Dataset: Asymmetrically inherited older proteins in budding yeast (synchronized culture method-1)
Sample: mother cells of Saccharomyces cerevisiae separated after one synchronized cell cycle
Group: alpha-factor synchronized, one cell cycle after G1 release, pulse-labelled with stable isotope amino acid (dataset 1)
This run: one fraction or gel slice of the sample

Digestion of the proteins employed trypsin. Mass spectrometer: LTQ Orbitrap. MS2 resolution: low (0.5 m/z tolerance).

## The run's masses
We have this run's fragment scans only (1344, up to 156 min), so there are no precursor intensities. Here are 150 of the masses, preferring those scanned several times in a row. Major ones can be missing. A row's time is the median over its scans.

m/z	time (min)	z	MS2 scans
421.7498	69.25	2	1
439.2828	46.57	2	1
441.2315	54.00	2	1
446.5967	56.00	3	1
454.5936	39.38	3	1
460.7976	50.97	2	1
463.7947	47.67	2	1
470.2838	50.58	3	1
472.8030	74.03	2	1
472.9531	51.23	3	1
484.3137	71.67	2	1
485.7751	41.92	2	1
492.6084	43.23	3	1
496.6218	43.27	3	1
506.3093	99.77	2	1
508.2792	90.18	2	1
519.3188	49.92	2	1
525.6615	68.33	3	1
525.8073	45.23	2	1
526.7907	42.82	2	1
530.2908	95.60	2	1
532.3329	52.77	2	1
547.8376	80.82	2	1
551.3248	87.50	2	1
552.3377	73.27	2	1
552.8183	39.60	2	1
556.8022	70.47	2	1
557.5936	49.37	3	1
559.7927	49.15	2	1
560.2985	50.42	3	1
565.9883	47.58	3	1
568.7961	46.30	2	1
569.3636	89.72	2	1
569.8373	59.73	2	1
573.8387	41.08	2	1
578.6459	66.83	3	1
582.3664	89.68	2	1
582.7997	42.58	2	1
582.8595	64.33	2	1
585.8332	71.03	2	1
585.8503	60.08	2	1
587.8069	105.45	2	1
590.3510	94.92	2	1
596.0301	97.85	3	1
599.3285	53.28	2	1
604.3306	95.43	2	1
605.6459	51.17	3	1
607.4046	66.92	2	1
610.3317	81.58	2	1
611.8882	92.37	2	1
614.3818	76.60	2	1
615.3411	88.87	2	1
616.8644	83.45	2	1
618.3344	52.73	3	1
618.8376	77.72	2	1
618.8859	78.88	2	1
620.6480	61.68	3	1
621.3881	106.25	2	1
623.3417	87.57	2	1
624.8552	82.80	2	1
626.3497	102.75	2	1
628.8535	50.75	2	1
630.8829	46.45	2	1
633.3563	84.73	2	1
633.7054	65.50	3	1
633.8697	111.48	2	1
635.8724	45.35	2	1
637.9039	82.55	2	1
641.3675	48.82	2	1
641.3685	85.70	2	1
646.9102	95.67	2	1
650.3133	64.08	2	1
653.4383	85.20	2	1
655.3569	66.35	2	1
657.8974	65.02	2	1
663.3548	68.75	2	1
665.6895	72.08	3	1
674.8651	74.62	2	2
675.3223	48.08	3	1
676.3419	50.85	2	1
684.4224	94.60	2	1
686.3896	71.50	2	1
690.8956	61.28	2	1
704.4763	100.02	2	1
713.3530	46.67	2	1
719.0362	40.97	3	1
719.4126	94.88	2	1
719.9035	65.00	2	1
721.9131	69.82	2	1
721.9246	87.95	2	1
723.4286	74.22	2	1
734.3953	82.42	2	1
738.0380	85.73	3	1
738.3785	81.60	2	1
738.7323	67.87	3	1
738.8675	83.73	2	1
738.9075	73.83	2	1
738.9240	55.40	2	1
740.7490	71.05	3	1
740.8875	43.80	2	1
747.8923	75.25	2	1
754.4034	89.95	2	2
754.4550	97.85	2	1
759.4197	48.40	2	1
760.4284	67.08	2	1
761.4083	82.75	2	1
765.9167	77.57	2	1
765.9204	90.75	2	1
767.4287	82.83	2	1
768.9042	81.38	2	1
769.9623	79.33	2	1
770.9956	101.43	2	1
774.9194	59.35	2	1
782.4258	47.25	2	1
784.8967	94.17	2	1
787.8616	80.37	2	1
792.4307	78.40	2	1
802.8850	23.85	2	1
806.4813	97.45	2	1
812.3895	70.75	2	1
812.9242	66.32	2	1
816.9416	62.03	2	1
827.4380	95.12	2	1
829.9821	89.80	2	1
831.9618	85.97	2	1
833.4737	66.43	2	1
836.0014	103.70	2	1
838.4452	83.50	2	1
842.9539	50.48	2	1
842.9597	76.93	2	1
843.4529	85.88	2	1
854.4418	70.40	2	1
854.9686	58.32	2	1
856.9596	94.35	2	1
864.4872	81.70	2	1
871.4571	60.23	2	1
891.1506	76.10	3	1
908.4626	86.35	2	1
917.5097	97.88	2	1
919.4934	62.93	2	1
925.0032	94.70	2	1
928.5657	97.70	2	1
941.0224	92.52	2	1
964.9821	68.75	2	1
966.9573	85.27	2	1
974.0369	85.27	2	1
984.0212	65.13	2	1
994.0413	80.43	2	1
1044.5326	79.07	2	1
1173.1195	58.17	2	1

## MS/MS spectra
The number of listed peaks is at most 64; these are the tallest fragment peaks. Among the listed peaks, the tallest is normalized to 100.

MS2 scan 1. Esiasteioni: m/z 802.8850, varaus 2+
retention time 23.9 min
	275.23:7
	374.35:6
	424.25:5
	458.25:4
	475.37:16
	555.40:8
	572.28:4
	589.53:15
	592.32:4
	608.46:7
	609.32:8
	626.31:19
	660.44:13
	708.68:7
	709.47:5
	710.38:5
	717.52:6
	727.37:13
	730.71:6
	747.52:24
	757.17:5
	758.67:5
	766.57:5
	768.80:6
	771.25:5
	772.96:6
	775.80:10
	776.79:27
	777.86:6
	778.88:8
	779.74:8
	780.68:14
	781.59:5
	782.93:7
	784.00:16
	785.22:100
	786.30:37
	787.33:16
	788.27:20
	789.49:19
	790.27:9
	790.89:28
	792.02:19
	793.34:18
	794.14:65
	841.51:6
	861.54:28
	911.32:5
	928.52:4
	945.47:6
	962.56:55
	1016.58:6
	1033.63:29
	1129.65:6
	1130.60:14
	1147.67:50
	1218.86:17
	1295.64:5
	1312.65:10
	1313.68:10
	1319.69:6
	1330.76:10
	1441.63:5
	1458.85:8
Call: GNNTANATNSANTVQK (confidence 0.99)
From: Suppressor protein STM1 (STM1, P39015)
Annotation: y2 275.23, y3 374.35, b5 458.25, y4 475.37, b6-NH3 555.40, b6 572.28, y5 589.53, b7-NH3 626.31, y6 660.44, y14(2+) 717.52, b8-NH3 727.37, y7 747.52, parent-H2O(2+) 794.14, b9-NH3 841.51, y8 861.54, b10-NH3 928.52, b10 945.47, y9 962.56, y10 1033.63, y11-H2O 1129.65, b12 1130.60, y11 1147.67, y12 1218.86, b14-H2O 1312.65, y13 1319.69, b14 1330.76, b15-NH3 1441.63, b15 1458.85

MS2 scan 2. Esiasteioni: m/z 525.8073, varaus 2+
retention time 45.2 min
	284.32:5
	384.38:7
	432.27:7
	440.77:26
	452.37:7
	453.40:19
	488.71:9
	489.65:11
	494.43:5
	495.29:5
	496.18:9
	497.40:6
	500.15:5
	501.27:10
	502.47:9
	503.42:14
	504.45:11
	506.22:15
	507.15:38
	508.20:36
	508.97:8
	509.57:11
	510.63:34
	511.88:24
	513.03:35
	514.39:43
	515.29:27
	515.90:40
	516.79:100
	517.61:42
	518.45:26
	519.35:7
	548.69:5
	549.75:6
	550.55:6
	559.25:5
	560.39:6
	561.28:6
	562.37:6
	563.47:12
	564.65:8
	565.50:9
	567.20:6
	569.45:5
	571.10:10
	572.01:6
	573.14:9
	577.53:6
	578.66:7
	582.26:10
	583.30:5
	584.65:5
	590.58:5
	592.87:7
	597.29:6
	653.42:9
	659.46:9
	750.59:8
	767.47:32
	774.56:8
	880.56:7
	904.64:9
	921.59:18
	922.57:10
Call: GLINANLAHK (confidence 0.99)
From: Delta-aminolevulinic acid dehydratase (HEM2, P05373)
Annotation: y8(2+) 440.77, b5-NH3 452.37, parent-H2O(2+) 516.79, y5 582.26, y6 653.42, y7 767.47, y8 880.56, b9 904.64

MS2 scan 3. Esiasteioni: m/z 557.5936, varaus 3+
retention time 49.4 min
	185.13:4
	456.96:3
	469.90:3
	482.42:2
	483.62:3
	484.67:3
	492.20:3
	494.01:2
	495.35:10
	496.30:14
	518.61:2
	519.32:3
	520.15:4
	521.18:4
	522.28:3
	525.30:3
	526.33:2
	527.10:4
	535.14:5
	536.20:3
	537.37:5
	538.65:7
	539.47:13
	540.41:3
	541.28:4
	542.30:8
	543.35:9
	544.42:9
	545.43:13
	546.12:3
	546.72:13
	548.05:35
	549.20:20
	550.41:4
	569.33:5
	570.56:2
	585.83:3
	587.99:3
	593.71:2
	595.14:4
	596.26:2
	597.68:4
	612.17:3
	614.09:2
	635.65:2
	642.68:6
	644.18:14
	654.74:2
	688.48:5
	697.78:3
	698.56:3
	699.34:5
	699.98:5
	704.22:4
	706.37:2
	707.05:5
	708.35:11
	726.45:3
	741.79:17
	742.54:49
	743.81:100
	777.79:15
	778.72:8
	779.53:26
Call: IAAQC(+57.02)C(+57.02)HAALSC(+57.02)FR(+6.02) (confidence 0.99)
From: Peptidyl-tRNA hydrolase 2 (PTH2, P34222)
Annotation: b2 185.13, y12(3+) 496.30, y10(2+) 644.18, y5 688.48, b6 704.22, y11(2+) 708.35, y12(2+) 743.81, y13(2+) 779.53

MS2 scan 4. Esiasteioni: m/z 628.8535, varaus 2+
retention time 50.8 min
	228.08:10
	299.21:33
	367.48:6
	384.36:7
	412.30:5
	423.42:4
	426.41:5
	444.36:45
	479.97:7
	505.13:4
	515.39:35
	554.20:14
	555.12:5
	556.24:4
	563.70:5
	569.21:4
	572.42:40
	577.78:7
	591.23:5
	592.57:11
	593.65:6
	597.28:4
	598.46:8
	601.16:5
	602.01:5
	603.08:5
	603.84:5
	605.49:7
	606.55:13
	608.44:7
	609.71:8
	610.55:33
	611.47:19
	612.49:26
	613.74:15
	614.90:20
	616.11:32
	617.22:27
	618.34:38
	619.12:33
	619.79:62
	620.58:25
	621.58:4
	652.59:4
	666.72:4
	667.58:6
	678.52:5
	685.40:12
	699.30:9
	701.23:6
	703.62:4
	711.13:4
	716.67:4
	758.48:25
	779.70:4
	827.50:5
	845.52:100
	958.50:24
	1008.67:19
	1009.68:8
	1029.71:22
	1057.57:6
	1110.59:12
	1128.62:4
Call: INAISWKPAEK (confidence 0.99)
From: Actin-interacting protein 1 (AIP1, P46680)
Annotation: b2 228.08, b3 299.21, a4 384.36, b4 412.30, y7(2+) 423.42, y4 444.36, y8(2+) 479.97, y9(2+) 515.39, y5 572.42, parent-H2O(2+) 619.79, b6 685.40, y6 758.48, y7-H2O 827.50, y7 845.52, y8 958.50, y9 1029.71, b10 1110.59

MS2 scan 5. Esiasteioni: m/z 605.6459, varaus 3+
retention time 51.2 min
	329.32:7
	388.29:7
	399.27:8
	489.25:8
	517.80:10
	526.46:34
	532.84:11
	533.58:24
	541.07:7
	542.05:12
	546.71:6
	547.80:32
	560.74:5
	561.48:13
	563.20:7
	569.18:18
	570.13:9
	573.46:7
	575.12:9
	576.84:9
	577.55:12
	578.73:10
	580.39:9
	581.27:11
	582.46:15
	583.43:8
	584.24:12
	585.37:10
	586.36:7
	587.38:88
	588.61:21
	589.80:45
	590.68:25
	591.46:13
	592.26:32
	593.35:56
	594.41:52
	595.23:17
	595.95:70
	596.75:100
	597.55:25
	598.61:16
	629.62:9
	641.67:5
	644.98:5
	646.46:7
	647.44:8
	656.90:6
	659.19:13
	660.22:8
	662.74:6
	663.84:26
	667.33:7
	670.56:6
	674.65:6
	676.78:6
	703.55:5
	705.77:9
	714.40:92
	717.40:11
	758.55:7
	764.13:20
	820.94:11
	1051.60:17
Call: SSNVTFKPPVTHDMVR (confidence 0.99)
From: Phosphatidylethanolamine N-methyltransferase (CHO2, P05374)
Annotation: y5(2+) 329.32, b5 489.25, y9(2+) 526.46, y14(3+) or b15(3+) 547.80, y15(3+) 576.84, y11(2+) 663.84, y12(2+) 714.40, y6 758.55, y13(2+) 764.13, y14(2+) or b15(2+) 820.94, y9 1051.60

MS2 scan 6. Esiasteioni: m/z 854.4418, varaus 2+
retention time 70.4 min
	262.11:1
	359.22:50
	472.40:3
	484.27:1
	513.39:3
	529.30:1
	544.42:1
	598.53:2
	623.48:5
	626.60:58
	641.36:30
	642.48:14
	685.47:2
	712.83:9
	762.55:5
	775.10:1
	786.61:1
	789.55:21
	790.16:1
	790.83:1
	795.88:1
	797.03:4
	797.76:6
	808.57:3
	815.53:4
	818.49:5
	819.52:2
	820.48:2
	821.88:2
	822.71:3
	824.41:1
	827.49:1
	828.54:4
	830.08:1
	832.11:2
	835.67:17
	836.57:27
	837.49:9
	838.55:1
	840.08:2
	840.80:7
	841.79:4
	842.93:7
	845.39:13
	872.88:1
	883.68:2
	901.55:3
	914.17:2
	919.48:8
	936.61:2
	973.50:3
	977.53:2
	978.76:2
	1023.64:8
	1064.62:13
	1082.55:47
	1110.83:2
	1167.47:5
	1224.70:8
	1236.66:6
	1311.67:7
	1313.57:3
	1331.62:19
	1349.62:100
Call: AIVLSGGSSM(+15.99)YPGLPSR (confidence 0.99)
From: Actin-related protein 2 (ARP2, P32381)
Annotation: y3 359.22, y4 472.40, a6 513.39, y6 626.60, b8 685.47, y14(2+) 712.83, y15(2+) 762.55, y7 789.55, parent-H2O(2+) 845.39, b10-H2O 901.55, b10 919.48, y8 936.61, y9 1023.64, b11-H2O 1064.62, b11 1082.55, y11 1167.47, y12 1224.70, b13 1236.66, y13 1311.67, b14-H2O 1331.62, b14 1349.62

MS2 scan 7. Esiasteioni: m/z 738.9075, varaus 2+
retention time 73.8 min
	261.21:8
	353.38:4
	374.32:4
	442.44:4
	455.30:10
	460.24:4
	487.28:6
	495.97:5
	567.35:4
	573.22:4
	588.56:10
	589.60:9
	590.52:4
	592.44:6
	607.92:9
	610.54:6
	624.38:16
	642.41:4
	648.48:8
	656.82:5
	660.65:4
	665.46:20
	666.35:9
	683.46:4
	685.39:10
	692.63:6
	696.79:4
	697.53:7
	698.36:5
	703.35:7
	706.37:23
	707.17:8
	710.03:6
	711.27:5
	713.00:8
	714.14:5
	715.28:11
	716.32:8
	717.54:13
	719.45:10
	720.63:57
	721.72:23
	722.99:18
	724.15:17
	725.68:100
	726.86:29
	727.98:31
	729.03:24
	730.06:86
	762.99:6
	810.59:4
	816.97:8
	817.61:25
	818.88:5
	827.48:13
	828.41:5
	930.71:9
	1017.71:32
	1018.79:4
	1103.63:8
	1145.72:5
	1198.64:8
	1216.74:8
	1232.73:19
Call: FPSQSITQTLINK (confidence 0.99)
From: Chromatin structure-remodeling complex protein RSC3 (RSC3, Q06639)
Annotation: y2 261.21, y3 374.32, b4-H2O 442.44, b4 460.24, y4 487.28, y5 588.56, y11-H2O(2+) 607.92, b6-H2O 642.41, y12(2+) 665.46, parent-H2O(2+) 730.06, y7 817.61, y8 930.71, y9 1017.71, y9 iso1 1018.79, b10 1103.63, y10 1145.72, b11 1216.74, y11 1232.73

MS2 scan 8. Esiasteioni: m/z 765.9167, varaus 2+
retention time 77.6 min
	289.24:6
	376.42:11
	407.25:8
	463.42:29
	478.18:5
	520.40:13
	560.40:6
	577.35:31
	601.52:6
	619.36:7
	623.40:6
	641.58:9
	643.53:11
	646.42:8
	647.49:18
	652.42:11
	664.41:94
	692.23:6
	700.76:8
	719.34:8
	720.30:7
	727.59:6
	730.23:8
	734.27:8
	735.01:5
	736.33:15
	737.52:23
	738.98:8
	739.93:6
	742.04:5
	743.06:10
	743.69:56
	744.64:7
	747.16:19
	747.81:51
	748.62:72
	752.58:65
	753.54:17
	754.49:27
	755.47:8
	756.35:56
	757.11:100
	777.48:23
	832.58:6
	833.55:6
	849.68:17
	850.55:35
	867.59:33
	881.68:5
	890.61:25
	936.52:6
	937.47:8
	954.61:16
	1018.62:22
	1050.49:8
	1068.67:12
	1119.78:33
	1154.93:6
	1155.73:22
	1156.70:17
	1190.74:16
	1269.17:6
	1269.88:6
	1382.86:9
Call: LNLATQILSNSSNR (confidence 0.99)
From: ER-localized J domain-containing protein 5 (ERJ5, P43613)
Annotation: y2 289.24, y3 376.42, y4 463.42, y5 577.35, b6-H2O 623.40, b6 641.58, y12-H2O(2+) 643.53, y6-H2O 646.42, y12(2+) 652.42, y6 664.41, b7-NH3 737.52, b7 754.49, b7 iso1 755.47, parent-H2O(2+) 757.11, y7 777.48, b8-H2O 849.68, b8-NH3 850.55, b8 867.59, y8 890.61, b9-H2O 936.52, b9 954.61, y9 1018.62, b10 1068.67, y10 1119.78, b11 1155.73, b11 iso1 1156.70, y11 1190.74

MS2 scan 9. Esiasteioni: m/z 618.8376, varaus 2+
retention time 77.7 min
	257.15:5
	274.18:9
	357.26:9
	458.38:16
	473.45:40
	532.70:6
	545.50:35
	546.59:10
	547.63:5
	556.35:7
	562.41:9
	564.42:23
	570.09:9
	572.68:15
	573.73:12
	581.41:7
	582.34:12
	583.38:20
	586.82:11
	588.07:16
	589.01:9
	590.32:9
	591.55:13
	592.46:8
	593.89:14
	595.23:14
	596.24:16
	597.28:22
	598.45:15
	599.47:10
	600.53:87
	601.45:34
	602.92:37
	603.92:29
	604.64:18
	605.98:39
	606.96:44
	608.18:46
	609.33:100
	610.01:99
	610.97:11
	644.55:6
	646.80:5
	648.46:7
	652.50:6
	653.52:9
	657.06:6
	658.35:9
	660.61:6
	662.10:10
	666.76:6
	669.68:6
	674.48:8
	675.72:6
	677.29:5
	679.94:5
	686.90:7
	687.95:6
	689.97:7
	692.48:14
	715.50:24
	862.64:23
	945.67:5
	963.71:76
Call: LC(+57.02)TFGISTPIK (confidence 0.99)
From: YAP1-binding protein 1 (YBP1, P38315)
Annotation: b2 274.18, b3-H2O 357.26, y4 458.38, y5 545.50, y5 iso1 546.59, y10(2+) 562.41, parent-H2O(2+) 610.01, b6-H2O 674.48, b6 692.48, y7 715.50, y8 862.64, y9-H2O 945.67, y9 963.71

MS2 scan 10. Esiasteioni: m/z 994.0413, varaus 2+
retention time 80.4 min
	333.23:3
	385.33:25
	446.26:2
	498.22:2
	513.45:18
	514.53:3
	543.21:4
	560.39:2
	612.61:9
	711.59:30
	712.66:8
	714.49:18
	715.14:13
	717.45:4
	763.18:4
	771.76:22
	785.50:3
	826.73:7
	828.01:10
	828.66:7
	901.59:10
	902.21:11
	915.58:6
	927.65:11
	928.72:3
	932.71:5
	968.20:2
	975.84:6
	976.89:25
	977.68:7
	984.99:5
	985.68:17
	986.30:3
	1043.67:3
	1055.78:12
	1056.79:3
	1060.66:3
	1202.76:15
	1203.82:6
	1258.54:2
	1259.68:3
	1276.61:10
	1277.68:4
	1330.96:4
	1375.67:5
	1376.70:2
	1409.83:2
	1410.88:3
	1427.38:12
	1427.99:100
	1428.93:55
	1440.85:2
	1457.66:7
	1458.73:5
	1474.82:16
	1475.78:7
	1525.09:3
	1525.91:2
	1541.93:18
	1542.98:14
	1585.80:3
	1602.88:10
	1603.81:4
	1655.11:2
Call: GQFLNPQFQTDVVKPLR (confidence 0.99)
From: Translation initiation factor RLI1 (RLI1, Q03195)
Annotation: b3 333.23, y3 385.33, b4 446.26, y4 513.45, y4 iso1 514.53, b5-NH3 543.21, b5 560.39, y5 612.61, y6 711.59, y6 iso1 712.66, y12(2+) 714.49, y13(2+) 771.76, b7 785.50, y7 826.73, y14(2+) 828.01, y15(2+) 901.59, b8-NH3 915.58, y8 927.65, y8 iso1 928.72, b8 932.71, b9-NH3 1043.67, y9 1055.78, y9 iso1 1056.79, b9 1060.66, y10 1202.76, y10 iso1 1203.82, b11-H2O 1258.54, b11-NH3 1259.68, b11 1276.61, b11 iso1 1277.68, y11 1330.96, b12 1375.67, b12 iso1 1376.70, y12-H2O 1409.83, y12-NH3 1410.88, y12 1427.99, y12 iso1 1428.93, b13 1474.82, b13 iso1 1475.78, y13 1541.93, y13 iso1 1542.98, b14-NH3 1585.80, b14 1602.88, b14 iso1 1603.81, y14 1655.11

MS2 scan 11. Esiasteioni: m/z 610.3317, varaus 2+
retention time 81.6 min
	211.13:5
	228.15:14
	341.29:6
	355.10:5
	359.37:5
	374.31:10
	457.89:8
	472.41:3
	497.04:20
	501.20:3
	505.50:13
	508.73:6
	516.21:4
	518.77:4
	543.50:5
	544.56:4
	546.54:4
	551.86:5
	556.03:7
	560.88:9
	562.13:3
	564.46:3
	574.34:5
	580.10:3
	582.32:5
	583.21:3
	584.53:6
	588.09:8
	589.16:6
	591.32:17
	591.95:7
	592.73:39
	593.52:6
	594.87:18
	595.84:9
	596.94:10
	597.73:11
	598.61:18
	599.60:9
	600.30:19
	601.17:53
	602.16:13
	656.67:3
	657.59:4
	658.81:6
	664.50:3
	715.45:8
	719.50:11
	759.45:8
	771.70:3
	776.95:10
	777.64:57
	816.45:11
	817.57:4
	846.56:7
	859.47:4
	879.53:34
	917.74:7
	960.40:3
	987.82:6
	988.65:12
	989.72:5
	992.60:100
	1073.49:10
Call: VQLC(+57.02)TLMNIK (confidence 0.99)
From: Biotin synthase, mitochondrial (BIO2, P32451)
Annotation: b2-NH3 211.13, b2 228.15, b3 341.29, y3 374.31, y8(2+) 497.04, b4 501.20, y4 505.50, y9(2+) 560.88, a5 574.34, parent-H2O(2+) 601.17, b6 715.45, y6 719.50, b7 846.56, y7 879.53, b8 960.40, y8 992.60, b9 1073.49

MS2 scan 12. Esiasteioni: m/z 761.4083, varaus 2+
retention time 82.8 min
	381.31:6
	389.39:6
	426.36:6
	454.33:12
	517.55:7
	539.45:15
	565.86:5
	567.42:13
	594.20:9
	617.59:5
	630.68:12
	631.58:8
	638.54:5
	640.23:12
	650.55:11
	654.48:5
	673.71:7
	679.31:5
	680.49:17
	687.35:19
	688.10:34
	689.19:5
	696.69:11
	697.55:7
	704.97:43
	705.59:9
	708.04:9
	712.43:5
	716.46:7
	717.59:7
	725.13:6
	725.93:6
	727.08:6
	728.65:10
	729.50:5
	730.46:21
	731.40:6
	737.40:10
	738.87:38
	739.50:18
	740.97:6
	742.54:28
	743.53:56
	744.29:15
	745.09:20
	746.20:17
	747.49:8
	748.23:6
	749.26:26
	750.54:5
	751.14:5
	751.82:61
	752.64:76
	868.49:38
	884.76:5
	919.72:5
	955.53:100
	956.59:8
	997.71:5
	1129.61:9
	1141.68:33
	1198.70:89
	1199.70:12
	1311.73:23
Call: LPIGWSTSYQTLR (confidence 0.99)
From: Minichromosome maintenance protein 5 (MCM5, P29496)
Annotation: b4 381.31, y3 389.39, a5 539.45, b5 567.42, b6 654.48, y5 680.49, y12(2+) 704.97, b7-H2O 737.40, y6-NH3 750.54, parent-H2O(2+) 752.64, y7 868.49, y8 955.53, y8 iso1 956.59, y9 1141.68, y10 1198.70, y10 iso1 1199.70, y11 1311.73

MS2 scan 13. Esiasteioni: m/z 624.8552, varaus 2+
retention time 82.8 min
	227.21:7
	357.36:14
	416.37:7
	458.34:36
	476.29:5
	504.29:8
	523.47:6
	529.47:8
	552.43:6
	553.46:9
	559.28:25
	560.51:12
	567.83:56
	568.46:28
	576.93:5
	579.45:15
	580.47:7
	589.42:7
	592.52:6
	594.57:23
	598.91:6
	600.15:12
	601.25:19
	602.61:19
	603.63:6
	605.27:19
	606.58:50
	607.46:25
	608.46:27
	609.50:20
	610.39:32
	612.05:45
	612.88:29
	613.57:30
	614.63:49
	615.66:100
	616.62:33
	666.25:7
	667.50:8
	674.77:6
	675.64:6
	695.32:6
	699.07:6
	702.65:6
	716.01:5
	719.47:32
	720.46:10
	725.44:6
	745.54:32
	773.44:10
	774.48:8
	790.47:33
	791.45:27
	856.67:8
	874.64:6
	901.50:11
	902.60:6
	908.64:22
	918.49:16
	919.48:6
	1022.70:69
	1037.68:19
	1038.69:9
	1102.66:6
Call: ILNYWTTPLK (confidence 0.99)
From: Protein PSP2 (PSP2, P50109)
Annotation: b2 227.21, y3 357.36, y4 458.34, a4 476.29, b4 504.29, y5 559.28, y9(2+) 568.46, parent-H2O(2+) 615.66, y6 745.54, b6-H2O 773.44, b7-H2O 874.64, y7 908.64, y8 1022.70, b9 1102.66

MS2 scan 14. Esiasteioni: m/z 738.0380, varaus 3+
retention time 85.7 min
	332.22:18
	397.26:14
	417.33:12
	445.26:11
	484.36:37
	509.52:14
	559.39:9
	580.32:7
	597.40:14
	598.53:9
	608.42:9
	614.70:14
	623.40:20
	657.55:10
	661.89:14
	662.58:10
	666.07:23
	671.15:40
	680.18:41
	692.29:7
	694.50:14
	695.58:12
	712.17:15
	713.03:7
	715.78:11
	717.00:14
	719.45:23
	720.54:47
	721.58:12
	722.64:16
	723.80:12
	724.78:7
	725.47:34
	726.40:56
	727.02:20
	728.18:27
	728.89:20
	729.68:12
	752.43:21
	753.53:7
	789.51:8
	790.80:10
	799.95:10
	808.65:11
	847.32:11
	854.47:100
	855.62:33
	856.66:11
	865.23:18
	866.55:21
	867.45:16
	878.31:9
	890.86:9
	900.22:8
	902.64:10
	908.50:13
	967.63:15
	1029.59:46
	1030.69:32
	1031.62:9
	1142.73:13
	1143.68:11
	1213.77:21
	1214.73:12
Call: SKELTTEIDNNIEQISSYK (confidence 0.99)
From: Keratin, type I cytoskeletal 10 (KRT10, P13645, Homo sapiens) (or a close relative), a common contaminant
Annotation: y3 397.26, y4 484.36, b9(2+) 509.52, b5 559.39, y5-NH3 580.32, y5 597.40, b11(2+) 623.40, b12-H2O(2+) 671.15, b12(2+) 680.18, y6 725.47, b7 789.51, b14(2+) 808.65, y7 854.47, y7 iso1 855.62, b15(2+) 865.23, y15(2+) 878.31, b8 902.64, b16(2+) 908.50, y8 967.63

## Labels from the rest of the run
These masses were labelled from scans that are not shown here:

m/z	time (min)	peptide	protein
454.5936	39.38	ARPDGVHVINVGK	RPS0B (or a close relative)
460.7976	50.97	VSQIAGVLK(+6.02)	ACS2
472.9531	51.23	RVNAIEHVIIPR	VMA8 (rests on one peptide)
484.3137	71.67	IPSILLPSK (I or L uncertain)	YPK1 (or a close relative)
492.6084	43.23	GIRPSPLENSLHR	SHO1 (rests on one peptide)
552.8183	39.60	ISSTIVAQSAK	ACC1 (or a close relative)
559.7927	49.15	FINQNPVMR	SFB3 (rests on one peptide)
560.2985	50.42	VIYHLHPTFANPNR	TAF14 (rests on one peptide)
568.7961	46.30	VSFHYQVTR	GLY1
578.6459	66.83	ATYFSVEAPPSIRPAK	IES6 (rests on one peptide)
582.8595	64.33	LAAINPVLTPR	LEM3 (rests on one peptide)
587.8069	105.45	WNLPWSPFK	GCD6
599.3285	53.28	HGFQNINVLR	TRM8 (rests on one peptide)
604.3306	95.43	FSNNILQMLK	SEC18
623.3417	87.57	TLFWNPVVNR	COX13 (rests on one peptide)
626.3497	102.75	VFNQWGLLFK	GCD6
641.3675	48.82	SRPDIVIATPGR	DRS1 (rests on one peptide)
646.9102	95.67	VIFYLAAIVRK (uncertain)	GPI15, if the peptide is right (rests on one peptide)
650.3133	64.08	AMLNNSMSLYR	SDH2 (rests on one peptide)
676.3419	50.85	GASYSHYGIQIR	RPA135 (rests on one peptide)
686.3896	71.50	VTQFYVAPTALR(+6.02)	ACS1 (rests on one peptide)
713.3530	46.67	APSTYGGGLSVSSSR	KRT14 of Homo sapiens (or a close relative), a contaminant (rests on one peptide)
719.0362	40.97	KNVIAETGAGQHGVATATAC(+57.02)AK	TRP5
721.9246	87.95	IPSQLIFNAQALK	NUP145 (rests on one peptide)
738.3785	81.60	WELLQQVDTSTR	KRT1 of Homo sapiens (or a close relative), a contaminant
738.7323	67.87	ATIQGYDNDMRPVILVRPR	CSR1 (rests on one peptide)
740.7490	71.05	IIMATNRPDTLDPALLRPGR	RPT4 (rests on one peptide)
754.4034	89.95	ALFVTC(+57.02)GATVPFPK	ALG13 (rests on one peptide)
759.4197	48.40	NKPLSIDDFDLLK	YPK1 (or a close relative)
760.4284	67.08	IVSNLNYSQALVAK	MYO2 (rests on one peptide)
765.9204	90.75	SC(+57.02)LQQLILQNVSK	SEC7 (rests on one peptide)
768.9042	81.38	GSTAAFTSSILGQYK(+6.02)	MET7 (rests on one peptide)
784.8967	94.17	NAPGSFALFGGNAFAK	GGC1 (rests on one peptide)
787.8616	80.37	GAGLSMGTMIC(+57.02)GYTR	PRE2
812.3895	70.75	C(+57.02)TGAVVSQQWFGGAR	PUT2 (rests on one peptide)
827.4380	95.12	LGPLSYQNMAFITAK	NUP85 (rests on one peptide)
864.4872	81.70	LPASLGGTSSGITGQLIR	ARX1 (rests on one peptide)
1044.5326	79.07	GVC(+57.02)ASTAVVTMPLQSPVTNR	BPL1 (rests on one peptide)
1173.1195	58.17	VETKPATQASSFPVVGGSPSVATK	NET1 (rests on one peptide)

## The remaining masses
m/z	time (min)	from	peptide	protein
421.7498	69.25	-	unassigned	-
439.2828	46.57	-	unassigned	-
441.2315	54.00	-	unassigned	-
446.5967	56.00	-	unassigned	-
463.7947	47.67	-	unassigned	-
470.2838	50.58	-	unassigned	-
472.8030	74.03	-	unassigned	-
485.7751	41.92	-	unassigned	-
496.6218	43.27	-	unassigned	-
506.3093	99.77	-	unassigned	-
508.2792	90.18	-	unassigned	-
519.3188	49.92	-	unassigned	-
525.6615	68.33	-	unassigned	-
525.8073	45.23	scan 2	GLINANLAHK	HEM2
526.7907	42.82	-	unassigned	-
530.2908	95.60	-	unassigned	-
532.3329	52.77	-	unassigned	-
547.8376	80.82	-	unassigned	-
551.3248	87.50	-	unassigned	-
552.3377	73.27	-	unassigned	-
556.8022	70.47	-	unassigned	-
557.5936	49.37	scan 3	IAAQC(+57.02)C(+57.02)HAALSC(+57.02)FR(+6.02)	PTH2
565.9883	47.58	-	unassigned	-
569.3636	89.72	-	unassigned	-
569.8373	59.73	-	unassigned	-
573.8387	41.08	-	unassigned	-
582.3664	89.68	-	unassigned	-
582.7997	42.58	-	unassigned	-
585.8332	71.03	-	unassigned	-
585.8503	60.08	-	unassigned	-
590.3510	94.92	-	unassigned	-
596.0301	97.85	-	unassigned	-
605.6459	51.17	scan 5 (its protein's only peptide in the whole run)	SSNVTFKPPVTHDMVR	CHO2 (rests on one peptide)
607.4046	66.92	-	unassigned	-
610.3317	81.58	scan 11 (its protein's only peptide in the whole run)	VQLC(+57.02)TLMNIK	BIO2 (rests on one peptide)
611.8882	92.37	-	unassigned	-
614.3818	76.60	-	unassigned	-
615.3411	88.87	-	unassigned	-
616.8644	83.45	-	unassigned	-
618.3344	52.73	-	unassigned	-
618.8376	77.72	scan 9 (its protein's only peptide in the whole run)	LC(+57.02)TFGISTPIK	YBP1 (rests on one peptide)
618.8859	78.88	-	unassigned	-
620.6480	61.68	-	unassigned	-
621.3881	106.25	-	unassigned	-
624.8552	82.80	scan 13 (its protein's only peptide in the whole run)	ILNYWTTPLK	PSP2 (rests on one peptide)
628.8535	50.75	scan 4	INAISWKPAEK	AIP1
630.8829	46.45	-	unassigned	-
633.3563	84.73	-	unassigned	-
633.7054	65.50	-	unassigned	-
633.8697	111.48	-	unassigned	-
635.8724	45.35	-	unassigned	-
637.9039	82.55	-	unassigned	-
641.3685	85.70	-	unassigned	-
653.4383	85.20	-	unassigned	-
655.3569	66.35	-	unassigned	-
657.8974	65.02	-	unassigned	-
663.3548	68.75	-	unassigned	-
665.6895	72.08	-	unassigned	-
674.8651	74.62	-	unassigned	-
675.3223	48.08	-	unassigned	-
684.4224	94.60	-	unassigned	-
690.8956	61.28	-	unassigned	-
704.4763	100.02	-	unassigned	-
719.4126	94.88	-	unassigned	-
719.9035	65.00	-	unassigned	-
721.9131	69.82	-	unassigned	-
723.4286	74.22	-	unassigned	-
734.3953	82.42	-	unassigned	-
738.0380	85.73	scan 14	SKELTTEIDNNIEQISSYK	KRT10 of Homo sapiens (or a close relative), a contaminant
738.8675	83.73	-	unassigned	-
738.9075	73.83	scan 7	FPSQSITQTLINK	RSC3
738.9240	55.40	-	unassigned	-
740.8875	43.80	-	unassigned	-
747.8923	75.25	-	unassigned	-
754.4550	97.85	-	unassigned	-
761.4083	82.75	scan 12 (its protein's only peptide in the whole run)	LPIGWSTSYQTLR	MCM5 (rests on one peptide)
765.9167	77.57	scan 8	LNLATQILSNSSNR	ERJ5
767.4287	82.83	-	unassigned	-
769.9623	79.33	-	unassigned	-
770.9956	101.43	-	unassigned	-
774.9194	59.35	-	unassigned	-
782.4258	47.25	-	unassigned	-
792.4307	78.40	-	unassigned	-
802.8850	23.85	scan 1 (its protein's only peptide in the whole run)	GNNTANATNSANTVQK	STM1 (rests on one peptide)
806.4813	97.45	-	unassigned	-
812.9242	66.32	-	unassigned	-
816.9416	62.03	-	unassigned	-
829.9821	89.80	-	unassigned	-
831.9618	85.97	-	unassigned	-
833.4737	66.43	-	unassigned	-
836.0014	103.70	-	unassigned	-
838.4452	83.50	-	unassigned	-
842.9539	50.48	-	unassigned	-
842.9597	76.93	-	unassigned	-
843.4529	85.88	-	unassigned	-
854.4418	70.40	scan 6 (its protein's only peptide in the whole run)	AIVLSGGSSM(+15.99)YPGLPSR	ARP2 (rests on one peptide)
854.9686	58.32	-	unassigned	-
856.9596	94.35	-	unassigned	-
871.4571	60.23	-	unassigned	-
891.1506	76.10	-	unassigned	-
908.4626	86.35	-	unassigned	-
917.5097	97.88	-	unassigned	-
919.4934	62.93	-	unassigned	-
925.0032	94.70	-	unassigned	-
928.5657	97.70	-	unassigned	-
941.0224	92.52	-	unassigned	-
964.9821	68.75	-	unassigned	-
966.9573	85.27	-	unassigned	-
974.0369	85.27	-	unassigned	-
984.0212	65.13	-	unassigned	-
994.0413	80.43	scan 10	GQFLNPQFQTDVVKPLR	RLI1

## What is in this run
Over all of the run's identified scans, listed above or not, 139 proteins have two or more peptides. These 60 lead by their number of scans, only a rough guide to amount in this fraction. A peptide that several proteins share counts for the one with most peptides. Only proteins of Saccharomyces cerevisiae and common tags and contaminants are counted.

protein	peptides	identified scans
Glyceraldehyde-3-phosphate dehydrogenase 3 (TDH3, P00359) (or a close relative)	2	28
Enolase 2 (ENO2, P00925)	2	14
Keratin, type II cytoskeletal 1 (KRT1, P04264, Homo sapiens), a common contaminant	9	10
Acetyl-CoA carboxylase (ACC1, Q00955)	8	10
Fatty acid synthase subunit beta (FAS1, P07149)	5	7
Large ribosomal subunit protein uL4A (RPL4A, P10664)	3	7
Keratin, type I cytoskeletal 9 (KRT9, P35527, Homo sapiens), a common contaminant	6	6
Putative proline--tRNA ligase YHR020W (YHR020W, P38708)	5	6
Keratin, type I cytoskeletal 10 (KRT10, P13645, Homo sapiens), a common contaminant	5	6
Import motor subunit, mitochondrial (SSC1, P0CS90)	2	6
Keratin, type II cytoskeletal 2 epidermal (KRT2, P35908, Homo sapiens), a common contaminant	5	5
Nucleolar protein 56 (NOP56, Q12460)	3	5
Small ribosomal subunit protein uS15 (RPS13, P05756)	3	5
Small ribosomal subunit protein uS7 (RPS5, P26783)	3	5
Magnesium-activated aldehyde dehydrogenase, cytosolic (ALD6, P54115)	3	5
Midasin (MDN1, Q12019)	4	4
Multifunctional protein URA2 (URA2, P07259)	4	4
Cystathionine beta-synthase (CYS4, P32582)	3	4
Small ribosomal subunit protein uS17A (RPS11A, P0CX47)	3	4
Transposon Ty1-DR6 Gag-Pol polyprotein (TY1B-DR6, P0C2I3) (or a close relative)	3	4
Fatty acid synthase subunit alpha (FAS2, P19097)	3	4
Acetyl-CoA acetyltransferase (ERG10, P41338)	3	4
Glycine--tRNA ligase 1, mitochondrial (GRS1, P38088)	3	4
Clustered mitochondria protein 1 (CLU1, Q03690)	3	4
Small ribosomal subunit protein eS17B (RPS17B, P14127) (or a close relative)	3	4
5-methyltetrahydropteroyltriglutamate--homocysteine methyltransferase (MET6, P05694)	3	4
NADPH--cytochrome P450 reductase (NCP1, P16603)	3	4
Small ribosomal subunit protein uS13A (RPS18A, P0CX55)	3	4
Glutamine--fructose-6-phosphate aminotransferase [isomerizing] (GFA1, P14742)	3	4
Succinate--CoA ligase [ADP-forming] subunit alpha, mitochondrial (LSC1, P53598)	3	4
Elongation factor 3A (YEF3, P16521)	2	4
Alcohol dehydrogenase 1 (ADH1, P00330)	2	4
Large ribosomal subunit protein eL24B (RPL24B, P24000) (or a close relative)	2	4
Uncharacterized protein YMR315W (YMR315W, Q04869)	2	4
Pyruvate decarboxylase isozyme 1 (PDC1, P06169)	2	4
ATP-dependent RNA helicase DHH1 (DHH1, P39517)	3	3
ATP-dependent RNA helicase SUB2 (SUB2, Q07478)	3	3
eIF-2-alpha kinase activator GCN1 (GCN1, P33892)	3	3
Mitochondrial phosphate carrier protein (MIR1, P23641)	3	3
Mannose-1-phosphate guanyltransferase (PSA1, P41940)	3	3
Cell division control protein 48 (CDC48, P25694)	3	3
Serine/threonine-protein kinase YPK1 (YPK1, P12688)	3	3
6-phosphogluconate dehydrogenase, decarboxylating 1 (GND1, P38720) (or a close relative)	2	3
Oxysterol-binding protein homolog 4 (KES1, P35844)	2	3
Small ribosomal subunit protein uS9A (RPS16A, P0CX51)	2	3
Acetyl-coenzyme A synthetase 2 (ACS2, P52910)	2	3
Large ribosomal subunit protein uL15 (RPL28, P02406)	2	3
Asparagine synthetase [glutamine-hydrolyzing] 2 (ASN2, P49090)	2	3
Vesicular-fusion protein SEC18 (SEC18, P18759)	2	3
Chromatin structure-remodeling complex protein RSC3 (RSC3, Q06639)	2	3
Non-selective voltage-gated ion channel 1 (POR1, P04840)	2	3
Large ribosomal subunit protein eL43A (RPL43A, P0CX25)	2	3
Large ribosomal subunit protein uL11A (RPL12A, P0CX53)	2	3
Reticulon-like protein 1 (RTN1, Q04947)	2	3
Glycerol-3-phosphate dehydrogenase [NAD(+)] 1 (GPD1, Q00055)	2	3
Large ribosomal subunit protein uL30A (RPL7A, P05737) (or a close relative)	2	3
Threonine dehydratase, mitochondrial (ILV1, P00927)	2	3
Branched-chain-amino-acid aminotransferase, mitochondrial (BAT1, P38891)	2	3
Translation initiation factor RLI1 (RLI1, Q03195)	2	3
Phosphoglycerate kinase (PGK1, P00560)	2	3